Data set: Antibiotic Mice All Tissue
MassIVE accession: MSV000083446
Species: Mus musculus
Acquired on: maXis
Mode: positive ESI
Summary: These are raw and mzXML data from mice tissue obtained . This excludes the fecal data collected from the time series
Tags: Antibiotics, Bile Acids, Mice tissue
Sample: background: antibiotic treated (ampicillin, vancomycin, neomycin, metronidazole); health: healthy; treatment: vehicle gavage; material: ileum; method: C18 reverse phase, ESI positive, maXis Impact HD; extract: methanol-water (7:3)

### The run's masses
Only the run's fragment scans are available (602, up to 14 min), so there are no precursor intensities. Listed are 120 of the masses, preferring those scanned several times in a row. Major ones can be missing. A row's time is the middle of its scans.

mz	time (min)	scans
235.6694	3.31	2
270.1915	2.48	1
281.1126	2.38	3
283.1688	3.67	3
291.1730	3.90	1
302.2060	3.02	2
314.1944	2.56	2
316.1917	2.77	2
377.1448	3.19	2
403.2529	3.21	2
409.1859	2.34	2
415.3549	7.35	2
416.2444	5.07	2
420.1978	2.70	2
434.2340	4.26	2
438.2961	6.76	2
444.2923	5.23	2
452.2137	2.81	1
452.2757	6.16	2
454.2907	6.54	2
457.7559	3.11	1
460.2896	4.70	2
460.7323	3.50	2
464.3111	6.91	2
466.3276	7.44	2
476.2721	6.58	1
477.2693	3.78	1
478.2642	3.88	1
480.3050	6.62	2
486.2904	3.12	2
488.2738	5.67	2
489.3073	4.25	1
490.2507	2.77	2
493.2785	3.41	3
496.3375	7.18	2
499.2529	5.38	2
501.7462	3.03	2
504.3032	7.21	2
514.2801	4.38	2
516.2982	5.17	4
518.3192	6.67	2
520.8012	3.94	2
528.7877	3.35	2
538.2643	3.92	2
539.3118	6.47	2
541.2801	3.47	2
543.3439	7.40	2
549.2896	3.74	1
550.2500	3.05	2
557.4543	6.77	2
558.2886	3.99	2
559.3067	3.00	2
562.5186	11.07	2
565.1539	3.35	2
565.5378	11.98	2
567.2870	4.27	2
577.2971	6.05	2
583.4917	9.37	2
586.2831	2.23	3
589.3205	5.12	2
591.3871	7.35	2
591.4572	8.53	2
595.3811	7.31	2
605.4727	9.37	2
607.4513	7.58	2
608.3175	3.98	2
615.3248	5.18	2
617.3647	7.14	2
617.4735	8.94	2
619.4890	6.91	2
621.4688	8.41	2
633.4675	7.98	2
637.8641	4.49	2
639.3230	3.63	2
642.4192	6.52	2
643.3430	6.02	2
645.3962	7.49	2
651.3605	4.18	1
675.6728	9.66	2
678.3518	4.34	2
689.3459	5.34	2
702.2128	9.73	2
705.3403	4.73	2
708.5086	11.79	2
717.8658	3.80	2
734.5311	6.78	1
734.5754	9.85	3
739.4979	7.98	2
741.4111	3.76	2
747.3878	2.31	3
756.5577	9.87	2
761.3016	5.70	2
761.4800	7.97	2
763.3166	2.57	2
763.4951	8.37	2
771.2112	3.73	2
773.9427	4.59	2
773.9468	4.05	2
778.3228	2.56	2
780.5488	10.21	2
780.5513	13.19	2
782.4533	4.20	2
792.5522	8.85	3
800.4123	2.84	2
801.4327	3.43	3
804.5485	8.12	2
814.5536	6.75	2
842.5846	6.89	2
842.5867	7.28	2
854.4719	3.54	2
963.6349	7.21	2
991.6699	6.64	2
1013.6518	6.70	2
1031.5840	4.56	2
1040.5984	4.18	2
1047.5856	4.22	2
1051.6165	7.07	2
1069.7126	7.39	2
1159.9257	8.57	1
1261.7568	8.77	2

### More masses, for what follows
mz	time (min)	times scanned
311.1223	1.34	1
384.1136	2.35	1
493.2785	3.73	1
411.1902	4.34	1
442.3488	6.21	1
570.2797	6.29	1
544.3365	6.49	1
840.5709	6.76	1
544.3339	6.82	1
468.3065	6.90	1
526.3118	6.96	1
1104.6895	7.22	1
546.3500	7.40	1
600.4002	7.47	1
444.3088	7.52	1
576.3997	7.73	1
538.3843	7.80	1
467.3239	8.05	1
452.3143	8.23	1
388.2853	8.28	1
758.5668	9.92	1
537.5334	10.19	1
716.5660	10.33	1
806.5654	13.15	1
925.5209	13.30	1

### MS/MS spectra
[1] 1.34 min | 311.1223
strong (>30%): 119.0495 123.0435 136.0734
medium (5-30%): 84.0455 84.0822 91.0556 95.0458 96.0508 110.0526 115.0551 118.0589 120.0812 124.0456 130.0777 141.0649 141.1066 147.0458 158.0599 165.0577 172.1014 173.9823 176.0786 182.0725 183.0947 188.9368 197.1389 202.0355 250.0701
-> Tentatively Glutamyltyrosine, NC(CCC(=O)NC(Cc1ccc(O)cc1)C(=O)O)C(=O)O (C14H18N2O6, [M+H]+). Confidence 0.55. Likely class: Carboxylic acids and derivatives.
Assigned peaks: 119.0495 = C8H7O+; 120.0812 = C8H10N+; 123.0435 = C7H7O2+; 141.0649 = C6H9N2O2+; 158.0599 = C10H8NO+; 182.0725 = C13H10O+•; 250.0701 = C12H12NO5+ (loss of C2H7NO)
Candidates for C14H18N2O6 [M+H]+, with the chance of each: Glutamyltyrosine, NC(CCC(=O)NC(Cc1ccc(O)cc1)C(=O)O)C(=O)O, p=55%; alpha-Glutamyl-Tyrosine, NC(CCC(=O)O)C(=O)NC(Cc1ccc(O)cc1)C(=O)O, p=11%; tyrosylglutamic acid, NC(Cc1ccc(O)cc1)C(=O)NC(CCC(=O)O)C(=O)O, p=5%; something else, p=29%

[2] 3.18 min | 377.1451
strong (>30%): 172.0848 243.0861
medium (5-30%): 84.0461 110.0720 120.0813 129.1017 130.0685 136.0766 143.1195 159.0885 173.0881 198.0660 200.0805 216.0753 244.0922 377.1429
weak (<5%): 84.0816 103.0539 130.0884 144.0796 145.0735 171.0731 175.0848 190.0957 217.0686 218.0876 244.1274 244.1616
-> Likely Riboflavin, Cc1cc2nc3c(=O)[nH]c(=O)nc-3n(CC(O)C(O)C(O)CO)c2cc1C (C17H20N4O6, [M+H]+). Confidence 0.88. Likely class: Pteridines and derivatives.
Assigned peaks: 120.0813 = C8H10N+; 129.1017 = C6H13N2O+; 198.0660 = C11H8N3O+; 200.0805 = C11H10N3O+; 216.0753 = C11H10N3O2+; 377.1429 = C17H21N4O6+ (precursor)
Candidates for C17H20N4O6 [M+H]+, with the chance of each: Riboflavin, Cc1cc2nc3c(=O)[nH]c(=O)nc-3n(CC(O)C(O)C(O)CO)c2cc1C, p=88%; something else, p=12%

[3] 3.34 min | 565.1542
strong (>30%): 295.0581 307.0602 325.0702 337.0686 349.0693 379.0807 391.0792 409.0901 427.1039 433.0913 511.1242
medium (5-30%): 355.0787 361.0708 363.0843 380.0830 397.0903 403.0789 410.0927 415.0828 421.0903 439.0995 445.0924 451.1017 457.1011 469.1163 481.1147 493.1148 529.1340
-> Putatively Isoschaftoside (C26H28O14, [M+H]+): O=c1cc(-c2ccc(O)cc2)oc2c(C3OC(CO)C(O)C(O)C3O)c(O)c(C3OCC(O)C(O)C3O)c(O)c12 Regioisomers cannot be ruled out by MS2. Belongs to Phenylpropanoids and polyketides > Flavonoids.
Assigned peaks: 295.0581 = C17H11O5+; 307.0602 = C18H11O5+; 325.0702 = C18H13O6+; 337.0686 = C19H13O6+; 355.0787 = C19H15O7+; 397.0903 = C21H17O8+; 403.0789 = C23H15O7+; 415.0828 = C17H19O12+; 421.0903 = C23H17O8+; 427.1039 = C15H23O14+; 433.0913 = C24H17O8+; 439.0995 = C23H19O9+; 445.0924 = C25H17O8+; 451.1017 = C24H19O9+; 511.1242 = C26H23O11+ (loss of 3 H2O); 529.1340 = C26H25O12+ (loss of 2 H2O)

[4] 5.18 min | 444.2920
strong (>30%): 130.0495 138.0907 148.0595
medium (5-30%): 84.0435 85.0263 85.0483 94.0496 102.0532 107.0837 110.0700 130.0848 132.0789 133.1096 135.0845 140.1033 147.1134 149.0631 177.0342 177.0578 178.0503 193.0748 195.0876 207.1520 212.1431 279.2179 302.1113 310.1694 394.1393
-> Tentatively 2-(17-carboxyheptadecanoylamino)pentanedioic acid, O=C(O)CCCCCCCCCCCCCCCCC(=O)NC(CCC(=O)O)C(=O)O or a related isomer (C23H41NO7, [M+H]+). Confidence 0.67. Likely class: Carboxylic acids and derivatives.
Assigned peaks: 84.0435 = C4H6NO+; 94.0496 = C2H8NO3+; 130.0495 = C5H8NO3+; 130.0848 = C6H12NO2+; 138.0907 = C8H12NO+; 148.0595 = C5H10NO4+; 178.0503 = C9H8NO3+; 212.1431 = C15H18N+

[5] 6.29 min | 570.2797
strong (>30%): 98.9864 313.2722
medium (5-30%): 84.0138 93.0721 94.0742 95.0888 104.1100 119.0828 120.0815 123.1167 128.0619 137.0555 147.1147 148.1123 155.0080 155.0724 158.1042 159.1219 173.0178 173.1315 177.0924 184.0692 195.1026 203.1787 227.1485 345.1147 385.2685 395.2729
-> A weak lead: LPS 22:6, C28H44NO9P, [M+H]+. Confidence 0.59.
Assigned peaks: 123.1167 = C9H15+; 148.1123 = C10H14N+; 173.1315 = C13H17+; 203.1787 = C15H23+; 313.2722 = C19H37O3+

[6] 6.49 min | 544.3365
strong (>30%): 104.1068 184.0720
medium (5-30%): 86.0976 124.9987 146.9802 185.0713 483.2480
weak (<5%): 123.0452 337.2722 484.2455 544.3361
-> Likely the lipid LPC 20:4 (C28H50NO7P, [M+H]+). Confidence 0.72.
Assigned peaks: 104.1068 = C5H14NO+; 124.9987 = C2H6O4P+; 184.0720 = C5H15NO4P+; 544.3361 = C28H51NO7P+ (precursor)

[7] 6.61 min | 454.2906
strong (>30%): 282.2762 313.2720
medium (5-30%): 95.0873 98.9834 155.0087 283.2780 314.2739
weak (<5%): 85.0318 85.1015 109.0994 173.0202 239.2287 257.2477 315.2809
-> Level 3: LPE 16:0 | C21H44NO7P | [M+H]+. Branching and the place of the chain on the backbone are not determined.
Assigned peaks: 85.1015 = C6H13+; 98.9834 = H4O4P+; 282.2762 = C18H36NO+; 313.2720 = C19H37O3+

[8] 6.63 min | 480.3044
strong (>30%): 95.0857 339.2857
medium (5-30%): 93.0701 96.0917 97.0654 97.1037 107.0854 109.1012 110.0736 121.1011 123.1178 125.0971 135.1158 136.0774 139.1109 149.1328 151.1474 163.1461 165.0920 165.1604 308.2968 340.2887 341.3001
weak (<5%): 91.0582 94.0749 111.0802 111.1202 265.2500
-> Lipid: LPE 18:1 (C23H46NO7P, [M+H]+). The chain is known only by its carbons and double bonds.
Assigned peaks: 93.0701 = C7H9+; 95.0857 = C7H11+; 97.0654 = C6H9O+; 107.0854 = C8H11+; 109.1012 = C8H13+; 111.0802 = C7H11O+; 121.1011 = C9H13+; 135.1158 = C10H15+; 139.1109 = C9H15O+; 149.1328 = C11H17+; 151.1474 = C11H19+; 265.2500 = C18H33O+

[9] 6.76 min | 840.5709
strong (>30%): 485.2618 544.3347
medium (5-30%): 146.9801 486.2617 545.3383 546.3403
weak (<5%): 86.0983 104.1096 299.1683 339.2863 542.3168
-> A weak lead: PS 40:4, C46H82NO10P, [M+H]+. The call may need more than this one scan. Confidence 0.52.
Assigned peaks: 146.9801 = C3HNO6+•; 339.2863 = C21H39O3+; 485.2618 = C25H42O7P+; 486.2617 = C24H41NO7P+

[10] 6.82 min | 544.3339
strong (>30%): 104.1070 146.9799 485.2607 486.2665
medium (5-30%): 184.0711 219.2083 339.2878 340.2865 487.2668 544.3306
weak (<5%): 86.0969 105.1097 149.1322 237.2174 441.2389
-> Tentative: LPC 18:1 (C26H52NO7P, [M+Na]+). Double-bond position and branching are not determined. Class: lysophosphatidylcholine.
Assigned peaks: 86.0969 = C5H12N+; 104.1070 = C5H14NO+; 485.2607 = C23H43NaO7P+ (loss of C3H9N); 544.3306 = C26H52NNaO7P+ (precursor)

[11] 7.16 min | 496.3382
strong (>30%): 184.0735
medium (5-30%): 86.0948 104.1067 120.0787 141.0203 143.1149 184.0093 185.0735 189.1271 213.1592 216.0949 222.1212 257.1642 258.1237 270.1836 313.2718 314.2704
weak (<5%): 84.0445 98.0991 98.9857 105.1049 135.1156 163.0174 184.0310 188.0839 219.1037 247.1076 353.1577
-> Fragments are those of a lysophosphatidylcholine. Mass fits LPC 16:0, C24H50NO7P, as [M+H]+. Branching and the place of the chain on the backbone are not determined.
Assigned peaks: 84.0445 = C4H6NO+; 104.1067 = C5H14NO+; 135.1156 = C10H15+; 184.0735 = C5H15NO4P+; 189.1271 = C13H17O+; 247.1076 = C11H20O4P+; 258.1237 = C12H21NO3P+; 313.2718 = C19H37O3+

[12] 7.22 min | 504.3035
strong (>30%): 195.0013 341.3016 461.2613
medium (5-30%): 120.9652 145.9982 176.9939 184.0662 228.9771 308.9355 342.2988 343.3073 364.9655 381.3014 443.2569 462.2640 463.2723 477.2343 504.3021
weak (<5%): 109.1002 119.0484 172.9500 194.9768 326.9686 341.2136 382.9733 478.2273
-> C23H48NO7P, [M+Na]+: LPE 18:0 or an isomer (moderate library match). (lysophosphatidylethanolamine).
Assigned peaks: 109.1002 = C8H13+; 145.9982 = C2H6NNaO3P+; 195.0013 = C3H9NaO6P+; 341.3016 = C21H41O3+; 461.2613 = C21H43NaO7P+ (loss of C2H5N); 504.3021 = C23H48NNaO7P+ (precursor)

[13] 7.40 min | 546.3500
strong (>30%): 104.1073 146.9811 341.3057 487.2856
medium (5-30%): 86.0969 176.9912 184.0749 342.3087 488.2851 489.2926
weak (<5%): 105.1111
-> Lipid LPC 18:0 (C26H54NO7P, [M+Na]+), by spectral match. The spectrum gives chain length, not branching or attachment site. Class: lysophosphatidylcholine.
Assigned peaks: 86.0969 = C5H12N+; 104.1073 = C5H14NO+; 146.9811 = C2H5NaO4P+

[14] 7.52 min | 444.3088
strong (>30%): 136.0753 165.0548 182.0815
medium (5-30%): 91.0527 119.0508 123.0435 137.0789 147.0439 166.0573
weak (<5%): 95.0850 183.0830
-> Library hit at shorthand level: FA 18:2 amide of tyrosine | C27H41NO4 | [M+H]+. Double-bond position and branching are not determined. (N-acyl amide).
Assigned peaks: 95.0850 = C7H11+; 123.0435 = C7H7O2+; 136.0753 = C8H10NO+; 147.0439 = C9H7O2+; 165.0548 = C9H9O3+; 182.0815 = C9H12NO3+

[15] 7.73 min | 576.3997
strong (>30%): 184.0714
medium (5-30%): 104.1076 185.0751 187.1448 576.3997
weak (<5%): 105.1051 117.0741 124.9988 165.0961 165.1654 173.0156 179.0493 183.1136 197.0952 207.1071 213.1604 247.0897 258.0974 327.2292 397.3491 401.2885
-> Level 3: LPC 22:2 | C30H58NO7P | [M+H]+. The chain is known only by its carbons and double bonds.
Assigned peaks: 104.1076 = C5H14NO+; 183.1136 = C7H20O3P+; 184.0714 = C5H15NO4P+; 576.3997 = C30H59NO7P+ (precursor)

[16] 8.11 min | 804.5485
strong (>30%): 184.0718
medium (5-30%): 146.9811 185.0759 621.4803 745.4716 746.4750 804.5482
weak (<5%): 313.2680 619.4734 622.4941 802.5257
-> [M+H]+ of PC 38:7, C46H78NO8P. Confidence 0.91.
Assigned peaks: 184.0718 = C5H15NO4P+; 746.4750 = C42H69NO8P+ (loss of C4H10); 804.5482 = C46H79NO8P+ (precursor)

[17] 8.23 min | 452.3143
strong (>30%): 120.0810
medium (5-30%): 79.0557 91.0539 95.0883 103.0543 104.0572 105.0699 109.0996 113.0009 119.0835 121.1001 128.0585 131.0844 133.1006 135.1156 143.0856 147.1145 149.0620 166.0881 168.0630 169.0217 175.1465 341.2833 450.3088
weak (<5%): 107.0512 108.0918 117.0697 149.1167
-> A weak lead: FA 20:4 amide of phenylalanine, C29H41NO3, [M+H]+. Confidence 0.59.
Assigned peaks: 91.0539 = C7H7+; 103.0543 = C8H7+; 105.0699 = C8H9+; 117.0697 = C9H9+; 120.0810 = C8H10N+; 121.1001 = C9H13+; 131.0844 = C10H11+; 133.1006 = C10H13+; 135.1156 = C10H15+; 143.0856 = C11H11+; 149.1167 = C7H17O3+; 175.1465 = C13H19+; 341.2833 = C24H37O+

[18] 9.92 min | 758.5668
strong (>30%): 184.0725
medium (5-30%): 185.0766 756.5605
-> phosphatidylcholine; PC 34:2; C42H80NO8P; [M+H]+. Only the total of carbons and double bonds is known.
Assigned peaks: 184.0725 = C5H15NO4P+

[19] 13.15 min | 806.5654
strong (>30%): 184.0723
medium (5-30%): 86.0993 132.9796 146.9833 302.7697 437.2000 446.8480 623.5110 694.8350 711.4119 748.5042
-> Likely the lipid PC 38:6 (C46H80NO8P, [M+H]+). Confidence 0.87.
Assigned peaks: 146.9833 = C4H4O4P+; 184.0723 = C5H15NO4P+; 623.5110 = C38H72O4P+

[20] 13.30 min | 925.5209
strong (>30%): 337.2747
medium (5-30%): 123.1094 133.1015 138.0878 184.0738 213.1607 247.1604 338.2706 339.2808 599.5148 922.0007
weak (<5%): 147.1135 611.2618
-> A weak lead: LPE 16:1, C21H42NO7P, [2M+Na]+. Another ion of the same compound would help confirm this. Confidence 0.50.
Assigned peaks: 133.1015 = C10H13+; 138.0878 = C6H13NNaO+; 611.2618 = C20H50N2NaO13P2+

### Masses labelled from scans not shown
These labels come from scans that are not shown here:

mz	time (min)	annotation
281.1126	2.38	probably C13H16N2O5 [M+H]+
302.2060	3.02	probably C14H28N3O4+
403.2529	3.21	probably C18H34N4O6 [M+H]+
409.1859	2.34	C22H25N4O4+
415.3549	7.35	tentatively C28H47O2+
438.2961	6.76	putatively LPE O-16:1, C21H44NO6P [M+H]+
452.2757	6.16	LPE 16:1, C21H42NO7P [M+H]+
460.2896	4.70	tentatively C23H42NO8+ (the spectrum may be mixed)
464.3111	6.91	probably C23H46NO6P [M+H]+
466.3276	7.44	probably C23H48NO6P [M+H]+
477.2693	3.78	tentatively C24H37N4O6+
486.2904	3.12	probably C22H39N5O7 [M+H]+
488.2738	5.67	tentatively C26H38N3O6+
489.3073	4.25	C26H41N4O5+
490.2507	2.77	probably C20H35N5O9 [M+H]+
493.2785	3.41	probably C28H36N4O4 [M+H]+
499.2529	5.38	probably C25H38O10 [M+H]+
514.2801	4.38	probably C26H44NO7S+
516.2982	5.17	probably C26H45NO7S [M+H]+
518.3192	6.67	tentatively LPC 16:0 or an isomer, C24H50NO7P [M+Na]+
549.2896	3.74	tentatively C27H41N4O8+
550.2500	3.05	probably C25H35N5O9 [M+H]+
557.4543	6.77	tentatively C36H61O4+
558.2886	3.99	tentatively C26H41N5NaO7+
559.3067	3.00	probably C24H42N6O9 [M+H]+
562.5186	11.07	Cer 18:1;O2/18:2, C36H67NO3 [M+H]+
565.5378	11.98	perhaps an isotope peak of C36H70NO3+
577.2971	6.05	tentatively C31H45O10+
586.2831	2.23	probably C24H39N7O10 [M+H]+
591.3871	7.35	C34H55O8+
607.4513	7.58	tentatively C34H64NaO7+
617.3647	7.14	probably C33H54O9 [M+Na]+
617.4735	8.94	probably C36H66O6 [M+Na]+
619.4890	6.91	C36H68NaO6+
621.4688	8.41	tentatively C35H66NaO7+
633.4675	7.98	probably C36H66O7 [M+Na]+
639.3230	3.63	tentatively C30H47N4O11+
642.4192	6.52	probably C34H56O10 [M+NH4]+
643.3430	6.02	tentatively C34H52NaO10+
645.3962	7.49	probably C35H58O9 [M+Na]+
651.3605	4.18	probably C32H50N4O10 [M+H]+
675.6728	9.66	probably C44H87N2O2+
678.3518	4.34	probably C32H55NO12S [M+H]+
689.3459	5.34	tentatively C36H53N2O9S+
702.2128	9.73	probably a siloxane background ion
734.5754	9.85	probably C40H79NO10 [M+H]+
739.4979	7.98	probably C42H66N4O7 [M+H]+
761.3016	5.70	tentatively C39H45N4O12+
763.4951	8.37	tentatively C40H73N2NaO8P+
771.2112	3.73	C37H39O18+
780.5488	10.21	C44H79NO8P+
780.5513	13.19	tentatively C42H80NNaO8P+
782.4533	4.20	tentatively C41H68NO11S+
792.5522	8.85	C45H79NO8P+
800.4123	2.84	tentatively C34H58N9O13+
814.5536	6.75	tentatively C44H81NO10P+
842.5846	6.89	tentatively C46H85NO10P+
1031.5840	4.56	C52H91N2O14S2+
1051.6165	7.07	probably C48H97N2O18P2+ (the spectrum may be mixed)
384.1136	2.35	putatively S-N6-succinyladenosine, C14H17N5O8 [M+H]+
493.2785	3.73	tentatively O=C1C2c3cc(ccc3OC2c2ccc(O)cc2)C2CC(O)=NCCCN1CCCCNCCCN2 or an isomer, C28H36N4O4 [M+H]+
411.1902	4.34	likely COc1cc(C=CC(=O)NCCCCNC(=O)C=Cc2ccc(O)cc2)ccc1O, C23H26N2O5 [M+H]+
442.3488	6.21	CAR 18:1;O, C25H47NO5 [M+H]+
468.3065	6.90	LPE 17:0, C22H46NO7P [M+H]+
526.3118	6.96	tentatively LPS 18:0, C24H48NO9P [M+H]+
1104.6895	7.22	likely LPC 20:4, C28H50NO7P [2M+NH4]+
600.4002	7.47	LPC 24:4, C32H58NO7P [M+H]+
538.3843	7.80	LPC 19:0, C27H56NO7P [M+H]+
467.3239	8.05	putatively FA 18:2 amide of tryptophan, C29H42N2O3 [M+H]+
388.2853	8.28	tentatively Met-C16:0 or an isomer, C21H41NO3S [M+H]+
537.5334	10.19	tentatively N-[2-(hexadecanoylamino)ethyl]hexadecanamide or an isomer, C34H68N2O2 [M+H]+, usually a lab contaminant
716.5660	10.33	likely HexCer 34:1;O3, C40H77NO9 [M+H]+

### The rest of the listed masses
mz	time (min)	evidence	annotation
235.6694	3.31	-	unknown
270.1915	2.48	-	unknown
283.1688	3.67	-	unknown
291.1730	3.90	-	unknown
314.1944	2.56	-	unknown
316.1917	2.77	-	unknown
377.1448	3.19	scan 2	likely Riboflavin, C17H20N4O6 [M+H]+
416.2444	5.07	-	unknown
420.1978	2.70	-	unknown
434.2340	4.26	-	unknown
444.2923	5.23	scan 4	tentatively 2-(17-carboxyheptadecanoylamino)pentanedioic acid or an isomer, C23H41NO7 [M+H]+
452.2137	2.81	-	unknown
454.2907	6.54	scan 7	LPE 16:0, C21H44NO7P [M+H]+
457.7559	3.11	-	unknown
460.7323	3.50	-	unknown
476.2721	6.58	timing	probably [M+Na]+ of the molecule that gives 454.2907 (LPE 16:0)
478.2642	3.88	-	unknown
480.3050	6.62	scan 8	LPE 18:1, C23H46NO7P [M+H]+
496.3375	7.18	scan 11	LPC 16:0, C24H50NO7P [M+H]+
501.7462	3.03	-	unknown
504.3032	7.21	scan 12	tentatively LPE 18:0 or an isomer, C23H48NO7P [M+Na]+
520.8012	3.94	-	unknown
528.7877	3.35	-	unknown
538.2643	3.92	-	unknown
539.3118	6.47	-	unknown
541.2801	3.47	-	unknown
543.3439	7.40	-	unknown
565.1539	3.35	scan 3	putatively Isoschaftoside, C26H28O14 [M+H]+
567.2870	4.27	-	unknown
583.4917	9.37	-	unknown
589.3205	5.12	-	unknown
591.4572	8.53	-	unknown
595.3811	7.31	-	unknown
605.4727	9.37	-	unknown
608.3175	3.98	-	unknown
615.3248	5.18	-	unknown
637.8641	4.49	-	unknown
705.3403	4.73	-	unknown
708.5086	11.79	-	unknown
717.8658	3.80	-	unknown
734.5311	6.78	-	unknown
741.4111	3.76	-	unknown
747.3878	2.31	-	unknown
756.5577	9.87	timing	probably [M+Na]+ of the molecule that gives 734.5754 (C40H79NO10)
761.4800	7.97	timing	probably [M+Na]+ of the molecule that gives 739.4979 (C42H66N4O7)
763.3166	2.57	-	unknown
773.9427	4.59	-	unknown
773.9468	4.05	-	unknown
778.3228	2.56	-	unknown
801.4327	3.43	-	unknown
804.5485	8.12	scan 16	PC 38:7, C46H78NO8P [M+H]+
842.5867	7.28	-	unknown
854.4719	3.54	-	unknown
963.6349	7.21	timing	probably [2M+H]+ of the molecule that gives 504.3032 (tentatively LPE 18:0 or an isomer)
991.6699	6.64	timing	probably [2M+H]+ of the molecule that gives 518.3192 (tentatively LPC 16:0 or an isomer)
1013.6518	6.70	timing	probably [2M+Na]+ of the molecule that gives 518.3192 (tentatively LPC 16:0 or an isomer)
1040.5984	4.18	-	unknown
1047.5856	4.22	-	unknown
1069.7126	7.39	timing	probably [2M+Na]+ of the molecule that gives 546.3500 (putatively LPC 18:0)
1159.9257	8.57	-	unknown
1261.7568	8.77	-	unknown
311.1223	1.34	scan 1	tentatively Glutamyltyrosine, C14H18N2O6 [M+H]+
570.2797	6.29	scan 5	tentatively LPS 22:6, C28H44NO9P [M+H]+
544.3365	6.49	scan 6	likely LPC 20:4, C28H50NO7P [M+H]+
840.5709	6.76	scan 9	tentatively PS 40:4, C46H82NO10P [M+H]+
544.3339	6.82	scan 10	tentatively LPC 18:1 or an isomer, C26H52NO7P [M+Na]+
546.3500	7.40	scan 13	putatively LPC 18:0, C26H54NO7P [M+Na]+
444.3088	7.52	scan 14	putatively FA 18:2 amide of tyrosine, C27H41NO4 [M+H]+
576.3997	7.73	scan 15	LPC 22:2, C30H58NO7P [M+H]+
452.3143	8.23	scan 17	tentatively FA 20:4 amide of phenylalanine, C29H41NO3 [M+H]+
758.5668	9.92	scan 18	PC 34:2, C42H80NO8P [M+H]+
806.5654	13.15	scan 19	likely PC 38:6, C46H80NO8P [M+H]+
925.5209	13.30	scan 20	tentatively LPE 16:1, C21H42NO7P [2M+Na]+

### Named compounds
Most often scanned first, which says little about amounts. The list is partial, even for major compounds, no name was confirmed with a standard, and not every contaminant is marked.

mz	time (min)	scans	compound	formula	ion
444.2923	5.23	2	tentatively 2-(17-carboxyheptadecanoylamino)pentanedioic acid or an isomer	C23H41NO7	[M+H]+
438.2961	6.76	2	putatively LPE O-16:1	C21H44NO6P	[M+H]+
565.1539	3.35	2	putatively Isoschaftoside	C26H28O14	[M+H]+
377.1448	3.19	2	likely Riboflavin	C17H20N4O6	[M+H]+
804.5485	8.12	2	PC 38:7	C46H78NO8P	[M+H]+
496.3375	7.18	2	LPC 16:0	C24H50NO7P	[M+H]+
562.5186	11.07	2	Cer 18:1;O2/18:2	C36H67NO3	[M+H]+
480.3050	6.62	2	LPE 18:1	C23H46NO7P	[M+H]+
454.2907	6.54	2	LPE 16:0	C21H44NO7P	[M+H]+
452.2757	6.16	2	LPE 16:1	C21H42NO7P	[M+H]+
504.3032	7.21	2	tentatively LPE 18:0 or an isomer	C23H48NO7P	[M+Na]+
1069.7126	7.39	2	putatively LPC 18:0	C26H54NO7P	probably [2M+Na]+
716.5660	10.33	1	likely HexCer 34:1;O3	C40H77NO9	[M+H]+
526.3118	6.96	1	tentatively LPS 18:0	C24H48NO9P	[M+H]+
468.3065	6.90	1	LPE 17:0	C22H46NO7P	[M+H]+
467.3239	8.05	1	putatively FA 18:2 amide of tryptophan	C29H42N2O3	[M+H]+
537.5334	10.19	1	tentatively N-[2-(hexadecanoylamino)ethyl]hexadecanamide or an isomer, usually a lab contaminant	C34H68N2O2	[M+H]+
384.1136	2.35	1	putatively S-N6-succinyladenosine	C14H17N5O8	[M+H]+
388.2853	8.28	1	tentatively Met-C16:0 or an isomer	C21H41NO3S	[M+H]+
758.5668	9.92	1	PC 34:2	C42H80NO8P	[M+H]+
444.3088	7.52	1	putatively FA 18:2 amide of tyrosine	C27H41NO4	[M+H]+
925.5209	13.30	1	tentatively LPE 16:1	C21H42NO7P	[2M+Na]+
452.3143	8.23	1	tentatively FA 20:4 amide of phenylalanine	C29H41NO3	[M+H]+
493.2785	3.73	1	tentatively O=C1C2c3cc(ccc3OC2c2ccc(O)cc2)C2CC(O)=NCCCN1CCCCNCCCN2 or an isomer	C28H36N4O4	[M+H]+
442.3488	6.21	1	CAR 18:1;O	C25H47NO5	[M+H]+
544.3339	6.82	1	tentatively LPC 18:1 or an isomer	C26H52NO7P	[M+Na]+
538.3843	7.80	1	LPC 19:0	C27H56NO7P	[M+H]+
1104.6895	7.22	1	likely LPC 20:4	C28H50NO7P	[2M+NH4]+
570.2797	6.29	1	tentatively LPS 22:6	C28H44NO9P	[M+H]+
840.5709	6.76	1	tentatively PS 40:4	C46H82NO10P	[M+H]+
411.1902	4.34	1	likely COc1cc(C=CC(=O)NCCCCNC(=O)C=Cc2ccc(O)cc2)ccc1O	C23H26N2O5	[M+H]+
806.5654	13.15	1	likely PC 38:6	C46H80NO8P	[M+H]+
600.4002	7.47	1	LPC 24:4	C32H58NO7P	[M+H]+
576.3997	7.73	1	LPC 22:2	C30H58NO7P	[M+H]+
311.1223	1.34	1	tentatively Glutamyltyrosine	C14H18N2O6	[M+H]+